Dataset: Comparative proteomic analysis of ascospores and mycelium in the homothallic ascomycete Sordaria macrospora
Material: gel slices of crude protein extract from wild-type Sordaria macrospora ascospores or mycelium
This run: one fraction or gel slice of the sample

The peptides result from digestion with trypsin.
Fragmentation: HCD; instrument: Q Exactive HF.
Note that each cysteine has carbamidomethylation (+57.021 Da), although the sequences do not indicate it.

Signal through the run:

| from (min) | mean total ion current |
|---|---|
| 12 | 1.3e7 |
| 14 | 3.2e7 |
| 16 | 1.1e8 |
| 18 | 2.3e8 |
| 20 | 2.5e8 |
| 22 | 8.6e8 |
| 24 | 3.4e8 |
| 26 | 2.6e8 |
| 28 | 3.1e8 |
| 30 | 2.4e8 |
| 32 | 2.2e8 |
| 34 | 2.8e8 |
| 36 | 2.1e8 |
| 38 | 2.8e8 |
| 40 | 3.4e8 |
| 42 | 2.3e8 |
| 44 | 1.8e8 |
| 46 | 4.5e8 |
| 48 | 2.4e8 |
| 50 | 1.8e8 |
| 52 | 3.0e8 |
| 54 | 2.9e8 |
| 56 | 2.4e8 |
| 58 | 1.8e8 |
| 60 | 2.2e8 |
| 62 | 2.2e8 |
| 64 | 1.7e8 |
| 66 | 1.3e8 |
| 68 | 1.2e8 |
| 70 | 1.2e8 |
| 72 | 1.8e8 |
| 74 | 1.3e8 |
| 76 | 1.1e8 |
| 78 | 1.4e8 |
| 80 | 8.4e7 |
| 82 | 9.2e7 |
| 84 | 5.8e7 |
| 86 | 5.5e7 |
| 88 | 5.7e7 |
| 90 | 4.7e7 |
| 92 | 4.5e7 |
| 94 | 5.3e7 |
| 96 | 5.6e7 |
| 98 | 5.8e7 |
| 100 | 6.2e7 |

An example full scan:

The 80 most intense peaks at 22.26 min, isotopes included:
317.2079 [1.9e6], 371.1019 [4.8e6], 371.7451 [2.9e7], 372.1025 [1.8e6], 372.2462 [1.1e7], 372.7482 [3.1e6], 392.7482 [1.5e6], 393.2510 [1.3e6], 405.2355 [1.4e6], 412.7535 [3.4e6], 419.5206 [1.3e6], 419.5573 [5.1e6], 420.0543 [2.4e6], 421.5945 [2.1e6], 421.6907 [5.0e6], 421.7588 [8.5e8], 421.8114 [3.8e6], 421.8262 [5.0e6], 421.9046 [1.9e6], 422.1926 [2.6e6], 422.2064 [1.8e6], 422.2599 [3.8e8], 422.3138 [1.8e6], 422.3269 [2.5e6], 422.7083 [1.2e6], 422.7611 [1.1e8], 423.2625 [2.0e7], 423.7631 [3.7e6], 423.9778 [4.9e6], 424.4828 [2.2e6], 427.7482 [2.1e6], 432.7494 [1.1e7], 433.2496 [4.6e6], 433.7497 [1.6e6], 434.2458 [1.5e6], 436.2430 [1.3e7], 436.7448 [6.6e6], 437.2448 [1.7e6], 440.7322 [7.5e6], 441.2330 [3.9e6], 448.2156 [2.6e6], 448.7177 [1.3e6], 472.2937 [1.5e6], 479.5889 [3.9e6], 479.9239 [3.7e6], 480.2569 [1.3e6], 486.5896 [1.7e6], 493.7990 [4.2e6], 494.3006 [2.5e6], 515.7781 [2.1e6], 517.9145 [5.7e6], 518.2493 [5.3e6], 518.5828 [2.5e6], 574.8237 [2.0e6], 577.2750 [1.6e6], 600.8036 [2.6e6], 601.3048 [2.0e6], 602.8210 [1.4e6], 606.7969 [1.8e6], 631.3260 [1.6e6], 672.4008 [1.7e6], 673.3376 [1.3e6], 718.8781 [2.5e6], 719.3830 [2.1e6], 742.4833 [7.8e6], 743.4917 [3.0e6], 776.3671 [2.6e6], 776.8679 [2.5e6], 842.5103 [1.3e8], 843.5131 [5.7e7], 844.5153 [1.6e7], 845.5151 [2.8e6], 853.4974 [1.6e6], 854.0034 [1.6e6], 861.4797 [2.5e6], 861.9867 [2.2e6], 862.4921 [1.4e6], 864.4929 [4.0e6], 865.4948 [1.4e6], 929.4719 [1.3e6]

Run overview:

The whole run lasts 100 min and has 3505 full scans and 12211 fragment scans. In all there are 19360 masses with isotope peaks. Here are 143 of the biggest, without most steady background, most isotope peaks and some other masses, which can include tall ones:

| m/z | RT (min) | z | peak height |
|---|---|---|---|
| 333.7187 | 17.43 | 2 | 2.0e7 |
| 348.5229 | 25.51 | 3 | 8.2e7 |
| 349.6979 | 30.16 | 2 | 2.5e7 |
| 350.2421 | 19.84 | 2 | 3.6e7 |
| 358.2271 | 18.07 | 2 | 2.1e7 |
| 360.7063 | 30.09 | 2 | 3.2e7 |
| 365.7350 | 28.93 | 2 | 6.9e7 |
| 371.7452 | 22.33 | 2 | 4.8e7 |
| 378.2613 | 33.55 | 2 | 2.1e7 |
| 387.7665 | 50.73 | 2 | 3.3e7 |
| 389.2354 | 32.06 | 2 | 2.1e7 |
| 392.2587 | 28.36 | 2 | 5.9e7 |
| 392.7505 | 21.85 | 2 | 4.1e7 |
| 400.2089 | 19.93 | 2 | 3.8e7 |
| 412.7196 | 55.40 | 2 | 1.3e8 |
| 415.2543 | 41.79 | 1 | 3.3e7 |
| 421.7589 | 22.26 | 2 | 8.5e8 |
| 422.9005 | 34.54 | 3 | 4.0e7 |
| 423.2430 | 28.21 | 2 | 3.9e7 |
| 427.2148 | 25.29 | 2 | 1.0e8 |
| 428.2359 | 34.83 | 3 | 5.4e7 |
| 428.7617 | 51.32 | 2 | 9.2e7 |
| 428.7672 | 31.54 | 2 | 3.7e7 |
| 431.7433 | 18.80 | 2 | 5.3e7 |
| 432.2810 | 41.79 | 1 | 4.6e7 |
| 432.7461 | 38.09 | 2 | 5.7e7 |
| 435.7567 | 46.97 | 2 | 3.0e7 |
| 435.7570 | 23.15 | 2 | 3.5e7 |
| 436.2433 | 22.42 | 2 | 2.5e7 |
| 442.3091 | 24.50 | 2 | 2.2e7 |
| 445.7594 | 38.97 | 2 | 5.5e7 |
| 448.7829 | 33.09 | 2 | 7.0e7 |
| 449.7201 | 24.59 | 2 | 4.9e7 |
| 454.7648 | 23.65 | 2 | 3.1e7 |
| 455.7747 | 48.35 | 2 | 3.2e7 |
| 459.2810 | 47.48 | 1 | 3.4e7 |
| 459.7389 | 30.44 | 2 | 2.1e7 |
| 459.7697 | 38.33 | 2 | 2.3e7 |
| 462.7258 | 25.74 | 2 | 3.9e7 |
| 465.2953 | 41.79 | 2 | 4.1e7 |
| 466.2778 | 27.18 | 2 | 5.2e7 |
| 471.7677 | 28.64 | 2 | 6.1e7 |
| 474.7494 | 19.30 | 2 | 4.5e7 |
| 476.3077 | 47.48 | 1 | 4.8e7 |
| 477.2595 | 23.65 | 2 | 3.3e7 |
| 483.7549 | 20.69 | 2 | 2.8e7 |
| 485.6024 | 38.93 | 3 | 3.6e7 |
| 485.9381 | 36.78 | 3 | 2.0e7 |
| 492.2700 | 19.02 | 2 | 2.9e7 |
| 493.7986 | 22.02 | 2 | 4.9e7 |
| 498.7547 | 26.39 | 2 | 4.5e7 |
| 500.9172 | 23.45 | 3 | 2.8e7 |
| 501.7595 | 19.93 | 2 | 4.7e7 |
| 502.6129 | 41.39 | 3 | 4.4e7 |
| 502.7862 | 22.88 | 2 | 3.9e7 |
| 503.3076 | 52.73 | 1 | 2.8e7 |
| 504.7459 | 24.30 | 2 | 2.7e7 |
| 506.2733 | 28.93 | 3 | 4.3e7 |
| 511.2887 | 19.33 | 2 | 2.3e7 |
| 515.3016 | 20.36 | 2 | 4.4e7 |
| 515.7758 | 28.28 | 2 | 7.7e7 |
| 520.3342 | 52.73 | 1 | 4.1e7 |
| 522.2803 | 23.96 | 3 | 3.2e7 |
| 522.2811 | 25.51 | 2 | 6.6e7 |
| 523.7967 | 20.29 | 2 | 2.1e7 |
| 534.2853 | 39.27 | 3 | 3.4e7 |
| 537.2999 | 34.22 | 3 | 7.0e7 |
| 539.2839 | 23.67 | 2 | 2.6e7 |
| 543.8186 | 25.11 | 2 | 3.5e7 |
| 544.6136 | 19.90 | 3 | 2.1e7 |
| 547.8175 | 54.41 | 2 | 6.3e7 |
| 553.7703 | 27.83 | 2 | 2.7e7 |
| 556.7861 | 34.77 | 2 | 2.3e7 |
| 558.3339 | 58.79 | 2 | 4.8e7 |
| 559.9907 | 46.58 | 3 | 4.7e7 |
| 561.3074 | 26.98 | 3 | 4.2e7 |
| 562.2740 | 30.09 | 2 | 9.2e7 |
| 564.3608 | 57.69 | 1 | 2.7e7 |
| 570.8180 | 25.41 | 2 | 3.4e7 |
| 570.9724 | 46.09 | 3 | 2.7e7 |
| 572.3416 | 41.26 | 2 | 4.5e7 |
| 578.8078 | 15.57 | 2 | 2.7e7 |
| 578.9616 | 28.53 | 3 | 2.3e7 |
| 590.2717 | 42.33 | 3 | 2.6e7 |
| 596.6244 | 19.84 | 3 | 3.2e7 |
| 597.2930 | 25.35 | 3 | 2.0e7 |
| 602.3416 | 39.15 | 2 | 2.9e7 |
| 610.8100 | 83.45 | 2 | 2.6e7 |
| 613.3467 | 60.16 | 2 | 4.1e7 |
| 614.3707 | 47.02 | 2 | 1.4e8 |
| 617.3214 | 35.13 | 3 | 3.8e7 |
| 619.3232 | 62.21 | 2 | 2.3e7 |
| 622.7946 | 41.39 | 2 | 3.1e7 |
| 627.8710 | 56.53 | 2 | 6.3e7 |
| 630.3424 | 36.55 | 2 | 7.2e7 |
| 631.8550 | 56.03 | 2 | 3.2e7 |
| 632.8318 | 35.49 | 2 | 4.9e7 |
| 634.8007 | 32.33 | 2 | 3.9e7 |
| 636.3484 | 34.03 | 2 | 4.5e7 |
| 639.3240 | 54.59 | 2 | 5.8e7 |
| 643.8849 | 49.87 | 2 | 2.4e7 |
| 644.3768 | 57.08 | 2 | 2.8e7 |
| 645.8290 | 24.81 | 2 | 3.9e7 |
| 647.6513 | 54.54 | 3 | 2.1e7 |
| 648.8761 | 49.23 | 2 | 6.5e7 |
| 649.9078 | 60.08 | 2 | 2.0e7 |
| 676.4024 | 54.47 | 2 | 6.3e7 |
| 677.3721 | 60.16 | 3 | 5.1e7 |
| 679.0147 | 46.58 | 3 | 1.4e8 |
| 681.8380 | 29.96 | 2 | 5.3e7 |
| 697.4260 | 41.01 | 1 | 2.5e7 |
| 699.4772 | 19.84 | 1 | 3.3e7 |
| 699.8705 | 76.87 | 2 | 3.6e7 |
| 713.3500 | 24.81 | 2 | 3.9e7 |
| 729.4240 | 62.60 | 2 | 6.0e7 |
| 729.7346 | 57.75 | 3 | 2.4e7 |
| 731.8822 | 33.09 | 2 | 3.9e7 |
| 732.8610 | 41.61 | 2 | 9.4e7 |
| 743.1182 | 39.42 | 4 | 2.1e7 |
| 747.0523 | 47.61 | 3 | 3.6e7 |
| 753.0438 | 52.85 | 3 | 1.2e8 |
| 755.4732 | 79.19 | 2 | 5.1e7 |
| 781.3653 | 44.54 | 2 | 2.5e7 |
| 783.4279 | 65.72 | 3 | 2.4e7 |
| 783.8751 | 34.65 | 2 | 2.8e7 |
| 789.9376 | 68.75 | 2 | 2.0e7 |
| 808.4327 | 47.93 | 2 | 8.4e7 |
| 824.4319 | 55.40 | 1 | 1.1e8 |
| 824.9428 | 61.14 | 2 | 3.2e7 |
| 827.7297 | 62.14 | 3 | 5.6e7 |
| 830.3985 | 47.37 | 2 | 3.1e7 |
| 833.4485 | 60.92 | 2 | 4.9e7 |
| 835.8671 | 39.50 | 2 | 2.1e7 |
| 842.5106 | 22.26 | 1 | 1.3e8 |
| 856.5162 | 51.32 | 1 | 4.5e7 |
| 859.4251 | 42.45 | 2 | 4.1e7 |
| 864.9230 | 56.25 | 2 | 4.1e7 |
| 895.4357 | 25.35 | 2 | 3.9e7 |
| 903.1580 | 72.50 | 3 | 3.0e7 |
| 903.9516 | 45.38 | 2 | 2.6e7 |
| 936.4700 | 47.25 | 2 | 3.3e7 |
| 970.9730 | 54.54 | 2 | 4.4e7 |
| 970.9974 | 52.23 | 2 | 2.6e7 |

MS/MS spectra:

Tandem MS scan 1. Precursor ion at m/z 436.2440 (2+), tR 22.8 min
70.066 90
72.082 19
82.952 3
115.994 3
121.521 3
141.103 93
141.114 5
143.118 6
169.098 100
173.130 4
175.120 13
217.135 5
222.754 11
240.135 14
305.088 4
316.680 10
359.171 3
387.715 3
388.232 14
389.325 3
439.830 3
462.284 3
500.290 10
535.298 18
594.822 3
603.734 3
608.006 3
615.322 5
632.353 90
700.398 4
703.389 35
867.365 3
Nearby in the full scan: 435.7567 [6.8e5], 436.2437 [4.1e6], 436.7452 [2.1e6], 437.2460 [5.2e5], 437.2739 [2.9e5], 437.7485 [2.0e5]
Best match: APAPFNVR
How sure: 99%
Not ruled out: none in contention
From: Small ribosomal subunit protein eS1 (RPS1, A0A8S8ZXF1)
Assigned peaks: [(70.07, "imm(P)"), (72.08, "imm(V)"), (141.10, "a(2)"), (169.10, "b(2)"), (175.12, "y(1)"), (240.14, "b(3)"), (316.68, "y(5)(2+)"), (359.17, "int. PFN"), (388.23, "y(3)"), (535.30, "y(4)"), (615.32, "y(5)-NH3"), (632.35, "y(5)"), (703.39, "y(6)")]

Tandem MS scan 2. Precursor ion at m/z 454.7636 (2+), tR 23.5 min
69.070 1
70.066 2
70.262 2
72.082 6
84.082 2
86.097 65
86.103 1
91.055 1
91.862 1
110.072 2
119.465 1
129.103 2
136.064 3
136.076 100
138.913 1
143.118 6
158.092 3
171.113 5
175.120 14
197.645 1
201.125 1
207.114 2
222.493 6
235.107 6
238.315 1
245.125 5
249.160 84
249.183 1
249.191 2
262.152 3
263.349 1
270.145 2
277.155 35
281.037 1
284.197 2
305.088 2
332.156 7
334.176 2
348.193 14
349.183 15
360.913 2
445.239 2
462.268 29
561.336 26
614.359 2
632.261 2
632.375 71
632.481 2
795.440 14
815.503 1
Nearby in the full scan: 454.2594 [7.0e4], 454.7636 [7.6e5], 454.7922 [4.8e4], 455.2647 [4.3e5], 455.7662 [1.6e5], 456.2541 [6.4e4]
Best match: LYAVISSR
How sure: 99%
Not ruled out: none in contention
From: 40S ribosomal protein S8 (SMACR_06264, A0A8S8ZEW7)
Assigned peaks: [(72.08, "imm(V)"), (86.10, "imm(L/I)"), (136.08, "imm(Y)"), (143.12, "int. AV-CO"), (158.09, "y(1)-NH3"), (171.11, "int. AV"), (175.12, "y(1)"), (201.13, "int. IS"), (207.11, "int. YA-CO"), (235.11, "int. YA"), (245.13, "y(2)-NH3"), (249.16, "a(2)"), (262.15, "y(2)"), (277.16, "b(2)"), (284.20, "int. AVI"), (332.16, "y(3)-NH3"), (334.18, "int. YAV"), (348.19, "b(3)"), (349.18, "y(3)"), (445.24, "y(4)-NH3"), (462.27, "y(4)"), (561.34, "y(5)"), (614.36, "y(6)-H2O"), (632.38, "y(6)"), (795.44, "y(7)")]

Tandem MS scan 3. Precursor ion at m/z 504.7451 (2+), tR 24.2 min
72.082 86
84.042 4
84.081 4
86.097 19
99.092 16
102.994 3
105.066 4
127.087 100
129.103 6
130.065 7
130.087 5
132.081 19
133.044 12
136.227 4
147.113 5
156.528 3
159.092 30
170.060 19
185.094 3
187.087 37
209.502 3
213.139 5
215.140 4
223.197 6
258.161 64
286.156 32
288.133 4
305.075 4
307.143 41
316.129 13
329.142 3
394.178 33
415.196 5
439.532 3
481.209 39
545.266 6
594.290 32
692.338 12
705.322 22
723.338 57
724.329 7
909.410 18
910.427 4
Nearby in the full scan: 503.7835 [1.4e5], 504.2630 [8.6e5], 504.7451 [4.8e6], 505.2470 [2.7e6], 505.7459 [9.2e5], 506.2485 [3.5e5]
Best match: VWELSSCK
How sure: 99%
Not ruled out: none in contention
From: Guanine nucleotide-binding protein subunit beta-like protein (SMACR_07639, A0A8S9A073)
Assigned peaks: [(72.08, "imm(V)"), (84.08, "imm(K-NH3)"), (86.10, "imm(L/I)"), (129.10, "y(1)-H2O"), (130.09, "y(1)-NH3"), (133.04, "imm(C(cam))"), (147.11, "y(1)"), (159.09, "imm(W)"), (258.16, "a(2)"), (286.16, "b(2)"), (288.13, "int. WE-CO"), (307.14, "y(2)"), (316.13, "int. WE"), (394.18, "y(3)"), (415.20, "b(3)"), (481.21, "y(4)"), (594.29, "y(5)"), (705.32, "y(6)-H2O"), (723.34, "y(6)"), (909.41, "y(7)")]

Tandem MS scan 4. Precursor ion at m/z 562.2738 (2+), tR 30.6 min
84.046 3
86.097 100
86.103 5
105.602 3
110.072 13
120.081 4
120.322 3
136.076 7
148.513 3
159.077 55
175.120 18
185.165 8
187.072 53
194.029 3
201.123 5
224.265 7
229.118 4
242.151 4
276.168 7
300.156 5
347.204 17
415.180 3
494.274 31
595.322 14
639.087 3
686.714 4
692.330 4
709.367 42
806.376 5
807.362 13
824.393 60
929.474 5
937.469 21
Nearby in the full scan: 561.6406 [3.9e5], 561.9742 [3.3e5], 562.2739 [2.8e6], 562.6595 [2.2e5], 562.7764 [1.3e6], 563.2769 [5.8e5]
Best match: DALDNTFATR
How sure: 99%
Not ruled out: none in contention
From: 40S ribosomal protein S4 (SMACR_05267, A0A8S9A292)
Assigned peaks: [(86.10, "imm(L/I)"), (120.08, "imm(F)"), (159.08, "a(2)"), (175.12, "y(1)"), (187.07, "b(2)"), (201.12, "int. LD-CO"), (229.12, "int. LD"), (276.17, "y(2)"), (300.16, "b(3)"), (347.20, "y(3)"), (415.18, "b(4)"), (494.27, "y(4)"), (595.32, "y(5)"), (692.33, "y(6)-NH3"), (709.37, "y(6)"), (806.38, "y(7)-H2O"), (807.36, "y(7)-NH3"), (824.39, "y(7)"), (937.47, "y(8)")]

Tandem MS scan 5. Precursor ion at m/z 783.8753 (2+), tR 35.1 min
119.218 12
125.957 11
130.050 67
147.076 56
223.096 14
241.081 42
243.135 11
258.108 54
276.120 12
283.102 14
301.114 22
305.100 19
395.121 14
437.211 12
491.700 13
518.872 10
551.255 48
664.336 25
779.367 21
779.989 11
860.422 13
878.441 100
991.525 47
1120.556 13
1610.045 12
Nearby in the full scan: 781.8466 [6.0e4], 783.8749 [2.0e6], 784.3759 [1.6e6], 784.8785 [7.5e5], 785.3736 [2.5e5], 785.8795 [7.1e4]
Best match: LGEHNIDVLEGNEQ
How sure: 99%
Not ruled out: none in contention
From: Trypsin (P00761, Sus scrofa), a common contaminant
Assigned peaks: [(130.05, "y(1)-NH3"), (147.08, "y(1)"), (243.14, "int. LE"), (258.11, "y(2)-H2O"), (276.12, "y(2)"), (283.10, "int. EGN-H2O"), (301.11, "int. EGN"), (437.21, "b(4)"), (551.26, "b(5)"), (664.34, "b(6)"), (779.37, "b(7)"), (860.42, "b(8)-H2O"), (878.44, "b(8)"), (991.53, "b(9)"), (1120.56, "b(10)")]

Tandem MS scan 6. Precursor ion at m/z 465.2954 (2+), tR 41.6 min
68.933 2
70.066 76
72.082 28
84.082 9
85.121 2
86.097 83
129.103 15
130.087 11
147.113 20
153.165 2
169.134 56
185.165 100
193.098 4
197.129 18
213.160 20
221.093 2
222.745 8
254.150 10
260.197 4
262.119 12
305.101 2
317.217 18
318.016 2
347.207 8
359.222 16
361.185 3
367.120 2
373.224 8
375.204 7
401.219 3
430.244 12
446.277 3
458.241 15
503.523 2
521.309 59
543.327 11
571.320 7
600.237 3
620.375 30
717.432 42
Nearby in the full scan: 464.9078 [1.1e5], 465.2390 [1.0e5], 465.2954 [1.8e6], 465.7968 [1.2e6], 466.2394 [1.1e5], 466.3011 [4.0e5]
Best match: LVPVGFGIK
How sure: 99%
Not ruled out: none in contention
From: Elongation factor 1-beta (SMACR_07431, A0A8S8ZQ80)
Assigned peaks: [(70.07, "imm(P)"), (72.08, "imm(V)"), (84.08, "imm(K-NH3)"), (86.10, "imm(L/I)"), (129.10, "y(1)-H2O"), (130.09, "y(1)-NH3"), (147.11, "y(1)"), (169.13, "int. VP-CO"), (185.17, "a(2)"), (197.13, "int. VP"), (213.16, "b(2)"), (254.15, "int. PVG"), (260.20, "y(2)"), (262.12, "int. GFG"), (317.22, "y(3)"), (359.22, "y(7)(2+)"), (375.20, "int. GFGI"), (401.22, "int. PVGF"), (446.28, "y(4)-H2O"), (458.24, "int. PVGFG"), (521.31, "y(5)"), (620.38, "y(6)"), (717.43, "y(7)")]

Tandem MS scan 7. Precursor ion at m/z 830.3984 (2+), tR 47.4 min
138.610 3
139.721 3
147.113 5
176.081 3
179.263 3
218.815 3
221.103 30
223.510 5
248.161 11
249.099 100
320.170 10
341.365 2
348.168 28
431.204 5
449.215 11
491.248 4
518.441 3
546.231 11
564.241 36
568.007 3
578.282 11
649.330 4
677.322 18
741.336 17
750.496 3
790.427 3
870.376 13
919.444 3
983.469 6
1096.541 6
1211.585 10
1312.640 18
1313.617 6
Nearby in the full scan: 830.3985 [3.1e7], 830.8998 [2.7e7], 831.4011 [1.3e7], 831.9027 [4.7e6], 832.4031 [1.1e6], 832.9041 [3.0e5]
Best match: (-17.03)-QHVTDLLEYSNETK
How sure: 99%
Not ruled out: none in contention
From: Ribosomal protein (SMACR_06705, A0A8S8ZX73)
Assigned peaks: [(147.11, "y(1)"), (221.10, "a(2)"), (248.16, "y(2)"), (249.10, "b(2)"), (320.17, "a(3)"), (348.17, "b(3)"), (431.20, "b(4)-H2O"), (449.22, "b(4)"), (491.25, "y(4)"), (546.23, "b(5)-H2O"), (564.24, "b(5)"), (578.28, "y(5)"), (649.33, "a(6)"), (677.32, "b(6)"), (741.34, "y(6)"), (870.38, "y(7)"), (919.44, "b(8)"), (983.47, "y(8)"), (1096.54, "y(9)"), (1211.59, "y(10)"), (1312.64, "y(11)")]

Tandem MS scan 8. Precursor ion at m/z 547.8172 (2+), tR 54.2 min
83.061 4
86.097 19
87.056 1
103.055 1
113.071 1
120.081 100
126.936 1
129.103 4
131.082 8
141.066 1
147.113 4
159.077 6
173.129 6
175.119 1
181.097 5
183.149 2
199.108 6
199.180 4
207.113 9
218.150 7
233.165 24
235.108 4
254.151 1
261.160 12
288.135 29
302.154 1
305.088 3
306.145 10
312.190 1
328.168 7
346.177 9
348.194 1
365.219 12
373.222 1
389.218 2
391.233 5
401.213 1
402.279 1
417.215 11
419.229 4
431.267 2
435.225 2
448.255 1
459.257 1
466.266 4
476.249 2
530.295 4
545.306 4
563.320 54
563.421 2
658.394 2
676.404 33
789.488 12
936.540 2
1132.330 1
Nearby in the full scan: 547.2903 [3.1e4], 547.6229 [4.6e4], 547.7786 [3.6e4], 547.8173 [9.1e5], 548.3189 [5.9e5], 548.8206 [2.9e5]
Best match: ASFILPTFAK
How sure: 99%
Not ruled out: none in contention
From: PABS domain-containing protein (SMACR_06606, A0A8S8ZQ55)
Assigned peaks: [(86.10, "imm(L/I)"), (120.08, "imm(F)"), (129.10, "y(1)-H2O"), (131.08, "a(2)"), (141.07, "b(2)-H2O"), (147.11, "y(1)"), (159.08, "b(2)"), (181.10, "int. PT-H2O"), (199.11, "int. PT"), (207.11, "int. SF-CO"), (218.15, "y(2)"), (233.17, "int. FI-CO"), (235.11, "int. SF"), (261.16, "int. FI"), (288.14, "b(3)-H2O"), (306.15, "b(3)"), (312.19, "int. LPT"), (328.17, "int. PTF-H2O"), (346.18, "int. PTF"), (348.19, "y(3)-NH3"), (365.22, "y(3)"), (391.23, "a(4)"), (417.22, "int. PTFA"), (419.23, "b(4)"), (448.26, "y(4)-H2O"), (466.27, "y(4)"), (545.31, "y(5)-H2O"), (563.32, "y(5)"), (658.39, "y(6)-H2O"), (676.40, "y(6)"), (789.49, "y(7)")]

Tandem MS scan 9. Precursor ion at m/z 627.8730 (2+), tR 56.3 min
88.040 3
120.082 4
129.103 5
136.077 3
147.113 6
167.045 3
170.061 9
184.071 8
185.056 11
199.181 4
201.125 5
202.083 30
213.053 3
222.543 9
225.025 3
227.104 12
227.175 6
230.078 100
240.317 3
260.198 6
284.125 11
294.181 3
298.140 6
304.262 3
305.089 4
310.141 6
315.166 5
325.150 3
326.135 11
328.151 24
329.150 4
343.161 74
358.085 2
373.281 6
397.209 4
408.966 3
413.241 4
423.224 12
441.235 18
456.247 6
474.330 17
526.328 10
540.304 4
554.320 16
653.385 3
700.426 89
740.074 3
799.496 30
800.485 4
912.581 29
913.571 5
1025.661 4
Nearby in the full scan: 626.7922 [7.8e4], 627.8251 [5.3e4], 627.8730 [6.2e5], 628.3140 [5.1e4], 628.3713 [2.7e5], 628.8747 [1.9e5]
Best match: NDILVPETLLK
How sure: 99%
Not ruled out: none in contention
From: 60S ribosomal protein L7 (SMACR_02108, A0A8S8ZG88)
Assigned peaks: [(88.04, "imm(D)"), (129.10, "y(1)-H2O"), (147.11, "y(1)"), (199.18, "int. IL-CO"), (202.08, "a(2)"), (213.05, "b(2)-NH3"), (227.10, "int. PE"), (227.18, "int. IL"), (230.08, "b(2)"), (260.20, "y(2)"), (310.14, "int. PET-H2O"), (315.17, "a(3)"), (325.15, "b(3)-H2O"), (326.14, "b(3)-NH3"), (328.15, "int. PET"), (343.16, "b(3)"), (373.28, "y(3)"), (441.24, "int. PETL"), (456.25, "b(4)"), (474.33, "y(4)"), (554.32, "int. PETLL"), (700.43, "y(6)"), (799.50, "y(7)"), (912.58, "y(8)"), (1025.66, "y(9)")]

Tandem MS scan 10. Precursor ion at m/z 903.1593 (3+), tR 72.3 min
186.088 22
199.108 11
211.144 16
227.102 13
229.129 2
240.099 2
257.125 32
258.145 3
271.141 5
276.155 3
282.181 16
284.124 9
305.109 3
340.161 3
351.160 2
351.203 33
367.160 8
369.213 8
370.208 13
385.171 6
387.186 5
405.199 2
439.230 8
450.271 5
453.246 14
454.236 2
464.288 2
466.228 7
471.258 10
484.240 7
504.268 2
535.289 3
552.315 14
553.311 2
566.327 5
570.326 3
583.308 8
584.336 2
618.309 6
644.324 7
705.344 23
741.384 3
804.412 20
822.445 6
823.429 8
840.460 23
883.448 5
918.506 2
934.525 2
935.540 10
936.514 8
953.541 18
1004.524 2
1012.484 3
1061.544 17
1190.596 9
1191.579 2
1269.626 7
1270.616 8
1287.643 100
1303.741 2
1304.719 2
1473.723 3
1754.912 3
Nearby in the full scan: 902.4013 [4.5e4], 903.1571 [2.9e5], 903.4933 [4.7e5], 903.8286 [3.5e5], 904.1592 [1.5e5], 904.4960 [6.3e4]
Best match: NAALTVGNVLPLASVPEGTVVSNVEEK
How sure: 99%
Not ruled out: none in contention
From: 60S ribosomal protein L2 (SMACR_08848, A0A8S8ZX45)
Assigned peaks: [(186.09, "b(2)"), (199.11, "int. PE-CO"), (211.14, "int. LP"), (227.10, "int. PE"), (229.13, "a(3)"), (240.10, "b(3)-NH3"), (257.13, "b(3)"), (258.15, "y(2)-H2O"), (271.14, "int. VGN"), (276.16, "y(2)"), (282.18, "int. PLA"), (284.12, "int. PEG"), (369.21, "int. PLAS"), (370.21, "b(4)"), (385.17, "int. PEGT"), (387.19, "y(3)-H2O"), (405.20, "y(3)"), (453.25, "b(5)-H2O"), (454.24, "b(5)-NH3"), (471.26, "b(5)"), (484.24, "int. PEGTV"), (504.27, "y(4)"), (552.32, "b(6)-H2O"), (570.33, "b(6)"), (583.31, "int. PEGTVV"), (618.31, "y(5)"), (644.32, "y(12)(2+)"), (705.34, "y(6)"), (741.38, "b(8)"), (804.41, "y(7)"), (822.45, "b(9)-H2O"), (823.43, "b(9)-NH3"), (840.46, "b(9)"), (935.54, "b(10)-H2O"), (936.51, "b(10)-NH3"), (953.54, "b(10)"), (1004.52, "y(9)"), (1061.54, "y(10)"), (1190.60, "y(11)"), (1269.63, "y(12)-H2O"), (1270.62, "y(12)-NH3"), (1287.64, "y(12)"), (1303.74, "b(14)-H2O"), (1304.72, "b(14)-NH3"), (1473.72, "y(14)"), (1754.91, "y(17)")]

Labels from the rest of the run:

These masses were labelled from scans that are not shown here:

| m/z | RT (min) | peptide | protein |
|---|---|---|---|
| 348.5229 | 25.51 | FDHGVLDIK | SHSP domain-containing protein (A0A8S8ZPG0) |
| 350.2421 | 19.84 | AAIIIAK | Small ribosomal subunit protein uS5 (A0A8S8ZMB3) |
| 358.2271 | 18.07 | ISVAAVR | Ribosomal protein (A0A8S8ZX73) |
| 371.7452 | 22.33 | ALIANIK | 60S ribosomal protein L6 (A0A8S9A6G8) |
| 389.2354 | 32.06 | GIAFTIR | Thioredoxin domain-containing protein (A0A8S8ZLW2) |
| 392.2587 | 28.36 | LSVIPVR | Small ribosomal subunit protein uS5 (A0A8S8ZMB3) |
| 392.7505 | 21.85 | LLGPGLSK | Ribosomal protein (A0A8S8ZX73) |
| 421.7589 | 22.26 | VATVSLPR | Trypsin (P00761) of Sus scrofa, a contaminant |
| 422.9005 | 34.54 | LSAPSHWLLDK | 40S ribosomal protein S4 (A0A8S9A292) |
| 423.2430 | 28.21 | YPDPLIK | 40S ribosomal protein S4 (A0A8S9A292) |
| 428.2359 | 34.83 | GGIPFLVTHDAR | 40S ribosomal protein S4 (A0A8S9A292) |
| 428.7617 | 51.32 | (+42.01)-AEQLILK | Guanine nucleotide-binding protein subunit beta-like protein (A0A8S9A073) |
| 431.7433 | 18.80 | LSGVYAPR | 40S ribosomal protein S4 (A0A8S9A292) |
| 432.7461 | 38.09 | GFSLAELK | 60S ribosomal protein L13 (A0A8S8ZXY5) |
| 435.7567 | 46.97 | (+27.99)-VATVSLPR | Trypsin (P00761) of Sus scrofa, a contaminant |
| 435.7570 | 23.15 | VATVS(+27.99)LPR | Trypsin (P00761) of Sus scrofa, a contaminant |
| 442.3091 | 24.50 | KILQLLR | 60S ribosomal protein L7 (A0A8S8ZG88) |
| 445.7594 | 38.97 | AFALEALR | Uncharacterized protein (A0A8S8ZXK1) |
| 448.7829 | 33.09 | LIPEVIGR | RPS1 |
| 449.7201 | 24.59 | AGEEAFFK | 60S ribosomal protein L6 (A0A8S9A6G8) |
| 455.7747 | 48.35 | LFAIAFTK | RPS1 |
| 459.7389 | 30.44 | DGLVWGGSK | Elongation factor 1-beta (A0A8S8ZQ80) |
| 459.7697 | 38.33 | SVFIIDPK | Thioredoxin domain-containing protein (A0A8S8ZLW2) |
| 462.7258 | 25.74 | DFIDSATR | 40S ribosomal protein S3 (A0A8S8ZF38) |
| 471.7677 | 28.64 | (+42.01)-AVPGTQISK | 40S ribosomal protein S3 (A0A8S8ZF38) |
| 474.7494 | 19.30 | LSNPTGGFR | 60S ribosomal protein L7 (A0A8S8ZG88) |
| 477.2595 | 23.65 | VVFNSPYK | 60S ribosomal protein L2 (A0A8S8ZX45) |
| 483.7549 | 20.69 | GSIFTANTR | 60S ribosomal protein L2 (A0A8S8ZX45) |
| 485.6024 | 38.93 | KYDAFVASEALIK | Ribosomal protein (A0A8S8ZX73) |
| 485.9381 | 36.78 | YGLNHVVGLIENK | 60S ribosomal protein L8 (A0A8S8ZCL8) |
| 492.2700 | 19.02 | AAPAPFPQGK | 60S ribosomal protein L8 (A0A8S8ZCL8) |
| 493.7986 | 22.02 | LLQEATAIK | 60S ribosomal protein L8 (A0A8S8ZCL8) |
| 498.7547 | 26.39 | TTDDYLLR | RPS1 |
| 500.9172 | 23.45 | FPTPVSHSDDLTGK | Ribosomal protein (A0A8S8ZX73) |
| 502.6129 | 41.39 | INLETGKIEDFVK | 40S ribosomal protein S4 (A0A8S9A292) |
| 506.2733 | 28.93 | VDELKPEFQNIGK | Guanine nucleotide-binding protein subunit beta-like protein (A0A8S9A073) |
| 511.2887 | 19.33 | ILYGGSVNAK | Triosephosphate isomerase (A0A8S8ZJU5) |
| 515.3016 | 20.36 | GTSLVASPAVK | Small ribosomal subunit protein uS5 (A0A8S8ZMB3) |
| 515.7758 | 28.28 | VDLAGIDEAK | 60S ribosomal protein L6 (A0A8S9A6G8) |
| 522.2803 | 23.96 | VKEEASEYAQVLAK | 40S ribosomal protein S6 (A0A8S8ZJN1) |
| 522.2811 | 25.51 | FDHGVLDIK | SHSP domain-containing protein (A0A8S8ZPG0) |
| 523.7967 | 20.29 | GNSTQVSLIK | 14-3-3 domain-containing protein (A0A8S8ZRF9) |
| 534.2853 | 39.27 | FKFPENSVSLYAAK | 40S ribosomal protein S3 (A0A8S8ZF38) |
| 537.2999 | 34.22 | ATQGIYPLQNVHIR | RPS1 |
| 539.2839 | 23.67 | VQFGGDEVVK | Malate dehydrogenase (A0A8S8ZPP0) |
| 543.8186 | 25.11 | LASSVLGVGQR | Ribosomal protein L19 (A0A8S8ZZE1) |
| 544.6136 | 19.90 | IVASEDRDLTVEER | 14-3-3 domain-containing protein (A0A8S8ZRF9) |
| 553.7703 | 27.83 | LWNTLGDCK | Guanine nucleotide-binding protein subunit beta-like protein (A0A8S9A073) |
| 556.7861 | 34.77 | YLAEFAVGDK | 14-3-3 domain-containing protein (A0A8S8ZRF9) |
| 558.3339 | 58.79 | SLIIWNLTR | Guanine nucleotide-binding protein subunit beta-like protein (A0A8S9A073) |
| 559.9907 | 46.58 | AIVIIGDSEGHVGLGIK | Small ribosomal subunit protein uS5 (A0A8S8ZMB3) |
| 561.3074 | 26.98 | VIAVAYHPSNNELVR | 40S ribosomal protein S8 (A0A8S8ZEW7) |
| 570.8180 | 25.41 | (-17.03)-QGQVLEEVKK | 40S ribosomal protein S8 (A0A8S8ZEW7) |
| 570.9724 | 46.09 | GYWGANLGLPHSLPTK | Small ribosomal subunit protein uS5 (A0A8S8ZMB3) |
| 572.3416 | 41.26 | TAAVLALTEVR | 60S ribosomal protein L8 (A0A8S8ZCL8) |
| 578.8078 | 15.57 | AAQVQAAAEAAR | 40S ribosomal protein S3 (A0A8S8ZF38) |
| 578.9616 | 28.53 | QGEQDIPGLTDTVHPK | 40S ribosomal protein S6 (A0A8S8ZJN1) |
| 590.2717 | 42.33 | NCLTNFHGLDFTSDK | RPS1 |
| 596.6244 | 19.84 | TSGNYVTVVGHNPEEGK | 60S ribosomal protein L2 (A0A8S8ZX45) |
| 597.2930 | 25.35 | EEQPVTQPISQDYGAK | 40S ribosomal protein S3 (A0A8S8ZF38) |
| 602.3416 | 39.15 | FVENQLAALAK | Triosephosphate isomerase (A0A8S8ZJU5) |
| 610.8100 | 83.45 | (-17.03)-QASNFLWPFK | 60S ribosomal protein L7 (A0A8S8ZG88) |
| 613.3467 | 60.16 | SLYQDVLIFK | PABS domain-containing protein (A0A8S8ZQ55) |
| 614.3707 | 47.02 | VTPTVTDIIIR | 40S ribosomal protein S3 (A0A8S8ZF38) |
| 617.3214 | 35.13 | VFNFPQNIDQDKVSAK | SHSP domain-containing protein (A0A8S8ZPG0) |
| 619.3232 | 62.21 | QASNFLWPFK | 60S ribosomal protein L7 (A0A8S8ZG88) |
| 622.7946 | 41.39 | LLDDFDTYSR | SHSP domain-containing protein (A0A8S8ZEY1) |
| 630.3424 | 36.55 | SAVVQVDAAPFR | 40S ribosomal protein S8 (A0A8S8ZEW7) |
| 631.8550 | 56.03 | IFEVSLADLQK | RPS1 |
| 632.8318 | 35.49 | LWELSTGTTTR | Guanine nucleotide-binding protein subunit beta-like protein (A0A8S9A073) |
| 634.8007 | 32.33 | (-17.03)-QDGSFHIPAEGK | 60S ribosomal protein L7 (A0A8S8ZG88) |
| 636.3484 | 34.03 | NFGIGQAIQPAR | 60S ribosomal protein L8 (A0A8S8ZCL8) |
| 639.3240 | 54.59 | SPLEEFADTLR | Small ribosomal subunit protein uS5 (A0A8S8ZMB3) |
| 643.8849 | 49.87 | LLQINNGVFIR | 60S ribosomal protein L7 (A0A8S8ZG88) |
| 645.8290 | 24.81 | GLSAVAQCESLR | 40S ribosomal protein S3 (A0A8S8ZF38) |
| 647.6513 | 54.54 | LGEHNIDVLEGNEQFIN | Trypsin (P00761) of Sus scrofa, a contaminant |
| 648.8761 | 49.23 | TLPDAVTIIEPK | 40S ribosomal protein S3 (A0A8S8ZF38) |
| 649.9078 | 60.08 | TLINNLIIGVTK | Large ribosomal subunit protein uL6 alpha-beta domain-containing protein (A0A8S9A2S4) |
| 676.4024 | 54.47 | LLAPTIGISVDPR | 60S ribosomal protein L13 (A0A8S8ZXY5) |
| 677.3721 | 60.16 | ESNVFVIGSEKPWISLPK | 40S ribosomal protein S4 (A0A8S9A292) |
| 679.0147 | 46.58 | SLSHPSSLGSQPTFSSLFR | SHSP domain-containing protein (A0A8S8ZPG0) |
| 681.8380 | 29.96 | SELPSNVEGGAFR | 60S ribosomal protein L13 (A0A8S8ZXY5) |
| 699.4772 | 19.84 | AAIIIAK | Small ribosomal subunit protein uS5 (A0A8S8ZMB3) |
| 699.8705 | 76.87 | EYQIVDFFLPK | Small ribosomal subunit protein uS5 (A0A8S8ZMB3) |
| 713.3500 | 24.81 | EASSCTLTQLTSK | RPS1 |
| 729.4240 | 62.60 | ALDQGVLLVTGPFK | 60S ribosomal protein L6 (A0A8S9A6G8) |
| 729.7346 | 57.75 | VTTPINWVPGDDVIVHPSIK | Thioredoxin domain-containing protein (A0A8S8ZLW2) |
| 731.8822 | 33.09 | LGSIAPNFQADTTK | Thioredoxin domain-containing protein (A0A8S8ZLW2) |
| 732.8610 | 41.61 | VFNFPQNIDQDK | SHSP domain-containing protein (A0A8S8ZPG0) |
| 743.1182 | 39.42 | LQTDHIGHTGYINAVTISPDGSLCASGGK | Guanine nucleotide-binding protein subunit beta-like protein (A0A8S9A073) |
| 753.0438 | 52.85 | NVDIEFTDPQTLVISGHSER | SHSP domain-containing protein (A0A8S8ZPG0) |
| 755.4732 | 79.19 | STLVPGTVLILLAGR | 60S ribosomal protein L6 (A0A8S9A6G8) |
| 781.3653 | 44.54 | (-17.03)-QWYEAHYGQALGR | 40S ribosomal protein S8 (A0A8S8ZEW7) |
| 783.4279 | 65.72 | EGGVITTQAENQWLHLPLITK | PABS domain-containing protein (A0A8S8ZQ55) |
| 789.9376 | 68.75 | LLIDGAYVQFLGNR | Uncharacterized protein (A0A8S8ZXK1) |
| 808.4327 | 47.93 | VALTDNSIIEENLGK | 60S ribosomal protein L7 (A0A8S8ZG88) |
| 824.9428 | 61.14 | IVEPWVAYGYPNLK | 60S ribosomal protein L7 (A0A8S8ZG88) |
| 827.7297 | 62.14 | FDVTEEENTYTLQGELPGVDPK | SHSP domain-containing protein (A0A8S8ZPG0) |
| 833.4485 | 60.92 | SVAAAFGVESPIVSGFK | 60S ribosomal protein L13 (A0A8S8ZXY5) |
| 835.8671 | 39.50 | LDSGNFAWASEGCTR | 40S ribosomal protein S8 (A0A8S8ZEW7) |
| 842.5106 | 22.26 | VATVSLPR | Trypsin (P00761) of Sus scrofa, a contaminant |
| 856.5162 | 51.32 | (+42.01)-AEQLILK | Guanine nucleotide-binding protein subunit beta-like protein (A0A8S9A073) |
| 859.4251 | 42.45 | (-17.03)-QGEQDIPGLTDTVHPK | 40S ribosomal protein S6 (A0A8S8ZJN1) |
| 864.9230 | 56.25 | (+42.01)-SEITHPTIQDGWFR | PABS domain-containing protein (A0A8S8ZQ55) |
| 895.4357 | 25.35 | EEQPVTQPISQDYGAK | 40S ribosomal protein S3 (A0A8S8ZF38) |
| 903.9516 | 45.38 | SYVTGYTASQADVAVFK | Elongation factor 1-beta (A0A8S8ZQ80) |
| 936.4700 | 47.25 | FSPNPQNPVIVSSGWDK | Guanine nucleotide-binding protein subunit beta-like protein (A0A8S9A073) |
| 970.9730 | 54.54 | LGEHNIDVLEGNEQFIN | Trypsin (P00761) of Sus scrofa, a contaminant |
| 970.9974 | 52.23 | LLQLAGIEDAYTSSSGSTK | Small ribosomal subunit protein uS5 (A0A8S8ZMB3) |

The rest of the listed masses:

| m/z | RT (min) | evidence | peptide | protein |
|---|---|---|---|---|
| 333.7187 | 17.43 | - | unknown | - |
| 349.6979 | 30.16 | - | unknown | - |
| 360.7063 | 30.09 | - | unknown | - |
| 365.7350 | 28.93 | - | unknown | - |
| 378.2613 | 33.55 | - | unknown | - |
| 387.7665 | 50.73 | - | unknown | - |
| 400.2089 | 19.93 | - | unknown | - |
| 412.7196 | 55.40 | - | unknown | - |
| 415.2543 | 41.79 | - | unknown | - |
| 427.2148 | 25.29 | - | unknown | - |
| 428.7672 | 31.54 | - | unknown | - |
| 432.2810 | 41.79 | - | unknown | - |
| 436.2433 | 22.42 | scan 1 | APAPFNVR | RPS1 |
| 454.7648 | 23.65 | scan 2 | LYAVISSR | 40S ribosomal protein S8 (A0A8S8ZEW7) |
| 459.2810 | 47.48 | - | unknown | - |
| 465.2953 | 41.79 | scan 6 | LVPVGFGIK | Elongation factor 1-beta (A0A8S8ZQ80) |
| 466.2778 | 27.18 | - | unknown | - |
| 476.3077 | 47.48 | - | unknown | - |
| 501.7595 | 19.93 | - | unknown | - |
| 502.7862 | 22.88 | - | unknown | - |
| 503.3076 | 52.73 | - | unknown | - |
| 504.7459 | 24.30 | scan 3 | VWELSSCK | Guanine nucleotide-binding protein subunit beta-like protein (A0A8S9A073) |
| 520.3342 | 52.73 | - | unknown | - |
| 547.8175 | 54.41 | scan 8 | ASFILPTFAK | PABS domain-containing protein (A0A8S8ZQ55) |
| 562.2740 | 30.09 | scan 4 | DALDNTFATR | 40S ribosomal protein S4 (A0A8S9A292) |
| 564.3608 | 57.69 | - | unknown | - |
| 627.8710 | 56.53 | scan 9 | NDILVPETLLK | 60S ribosomal protein L7 (A0A8S8ZG88) |
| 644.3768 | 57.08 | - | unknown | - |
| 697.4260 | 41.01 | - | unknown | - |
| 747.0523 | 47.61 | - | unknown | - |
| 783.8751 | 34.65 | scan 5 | LGEHNIDVLEGNEQ | Trypsin (P00761) of Sus scrofa, a contaminant |
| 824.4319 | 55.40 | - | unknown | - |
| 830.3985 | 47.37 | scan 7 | (-17.03)-QHVTDLLEYSNETK | Ribosomal protein (A0A8S8ZX73) |
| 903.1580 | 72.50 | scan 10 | NAALTVGNVLPLASVPEGTVVSNVEEK | 60S ribosomal protein L2 (A0A8S8ZX45) |

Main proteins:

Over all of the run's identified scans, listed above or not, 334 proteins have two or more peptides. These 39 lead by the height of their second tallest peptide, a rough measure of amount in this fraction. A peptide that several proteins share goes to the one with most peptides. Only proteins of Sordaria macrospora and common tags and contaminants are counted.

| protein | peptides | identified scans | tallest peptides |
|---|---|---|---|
| SHSP domain-containing protein (SMACR_09240, A0A8S8ZPG0) | 22 | 118 | 1.4e8 1.2e8 9.4e7 |
| 40S ribosomal protein S3 (SMACR_01921, A0A8S8ZF38) | 24 | 89 | 1.4e8 7.3e7 6.5e7 |
| Small ribosomal subunit protein eS1 (RPS1, A0A8S8ZXF1) | 25 | 84 | 7.0e7 7.0e7 4.5e7 |
| 60S ribosomal protein L7 (SMACR_02108, A0A8S8ZG88) | 13 | 86 | 8.4e7 6.3e7 4.5e7 |
| 60S ribosomal protein L6 (SMACR_04364, A0A8S9A6G8) | 19 | 58 | 7.7e7 6.0e7 5.1e7 |
| Small ribosomal subunit protein uS5 (SMACR_07419, A0A8S8ZMB3) | 20 | 81 | 5.9e7 5.8e7 4.7e7 |
| 60S ribosomal protein L13 (SMACR_12601, A0A8S8ZXY5) | 12 | 61 | 6.3e7 5.7e7 5.3e7 |
| PABS domain-containing protein (SMACR_06606, A0A8S8ZQ55) | 16 | 50 | 6.3e7 5.5e7 4.1e7 |
| 40S ribosomal protein S4 (SMACR_05267, A0A8S9A292) | 21 | 93 | 9.2e7 5.4e7 5.3e7 |
| Guanine nucleotide-binding protein subunit beta-like protein (SMACR_07639, A0A8S9A073) | 35 | 113 | 9.2e7 4.9e7 4.8e7 |
| 60S ribosomal protein L8 (SMACR_03419, A0A8S8ZCL8) | 21 | 68 | 4.9e7 4.5e7 4.5e7 |
| Trypsin (P00761, Sus scrofa), a common contaminant | 10 | 74 | 8.5e8 4.4e7 2.8e7 |
| 40S ribosomal protein S8 (SMACR_06264, A0A8S8ZEW7) | 11 | 54 | 7.2e7 4.2e7 3.4e7 |
| Ribosomal protein (SMACR_06705, A0A8S8ZX73) | 15 | 52 | 4.1e7 3.6e7 3.1e7 |
| 40S ribosomal protein S6 (SMACR_06262, A0A8S8ZJN1) | 11 | 37 | 4.1e7 3.2e7 1.8e7 |
| 60S ribosomal protein L2 (SMACR_08848, A0A8S8ZX45) | 14 | 36 | 3.3e7 3.2e7 3.0e7 |
| Elongation factor 1-beta (SMACR_07431, A0A8S8ZQ80) | 10 | 34 | 4.1e7 2.6e7 2.1e7 |
| Thioredoxin domain-containing protein (SMACR_07435, A0A8S8ZLW2) | 13 | 39 | 3.9e7 2.4e7 2.3e7 |
| 14-3-3 domain-containing protein (SMACR_00625, A0A8S8ZRF9) | 17 | 56 | 3.5e7 2.3e7 2.1e7 |
| Triosephosphate isomerase (SMACR_02004, A0A8S8ZJU5) | 15 | 44 | 2.9e7 2.3e7 1.4e7 |
| Malate dehydrogenase (SMACR_07106, A0A8S8ZPP0) | 21 | 56 | 2.6e7 2.0e7 1.7e7 |
| Uncharacterized protein (SMACR_05514, A0A8S8ZXK1) | 13 | 43 | 5.5e7 2.0e7 1.8e7 |
| Large ribosomal subunit protein uL6 alpha-beta domain-containing protein (SMACR_04274, A0A8S9A2S4) | 16 | 57 | 2.0e7 1.9e7 1.6e7 |
| Ribosomal protein L19 (SMACR_12706, A0A8S8ZZE1) | 10 | 45 | 3.5e7 1.8e7 1.3e7 |
| GTP-binding nuclear protein (SMACR_04844, A0A8S8ZV73) | 14 | 29 | 2.9e7 1.7e7 1.3e7 |
| Malate dehydrogenase (SMACR_08400, A0A8S8ZBS2) | 18 | 53 | 1.9e7 1.6e7 1.6e7 |
| Keratin, type II cytoskeletal 1 (KRT1, P04264, Homo sapiens), a common contaminant | 40 | 76 | 1.8e7 1.4e7 1.3e7 |
| Uncharacterized protein (SMACR_09109, A0A8S8ZIB2) | 17 | 46 | 1.4e7 1.4e7 9.4e6 |
| Adenylate kinase (ADK1, A0A8S9A1C4) | 16 | 40 | 1.4e7 1.4e7 8.9e6 |
| General stress protein FMN-binding split barrel domain-containing protein (SMACR_00802, A0A8S8ZZU6) | 9 | 25 | 1.4e7 1.4e7 1.3e7 |
| 40S ribosomal protein S9 (SMACR_05394, A0A8S8ZKU2) | 14 | 33 | 1.4e7 1.3e7 1.1e7 |
| 60S acidic ribosomal protein P0 (SMACR_00356, A0A8S8ZQ76) | 10 | 23 | 1.3e7 1.3e7 1.2e7 |
| DJ-1/PfpI domain-containing protein (SMACR_00892, A0A8S8ZPG9) | 10 | 22 | 1.9e7 1.3e7 1.2e7 |
| Inorganic pyrophosphatase (SMACR_00229, A0A8S9A903) | 18 | 36 | 1.2e7 1.2e7 1.1e7 |
| 60S ribosomal protein L16 (SMACR_03924, A0A8S9A469) | 10 | 19 | 1.2e7 1.2e7 6.2e6 |
| Ribosomal protein L15 (SMACR_02458, A0A8S8ZS62) | 9 | 28 | 1.5e7 1.1e7 1.1e7 |
| Hemerythrin-like domain-containing protein (SMACR_07679, A0A8S8ZVJ3) | 7 | 17 | 1.5e7 1.1e7 4.6e6 |
| Dienelactone hydrolase domain-containing protein (SMACR_05023, A0A8S9A2Q1) | 10 | 24 | 1.7e7 9.3e6 9.1e6 |
| SHSP domain-containing protein (SMACR_05679, A0A8S8ZEY1) | 11 | 29 | 3.1e7 8.0e6 7.0e6 |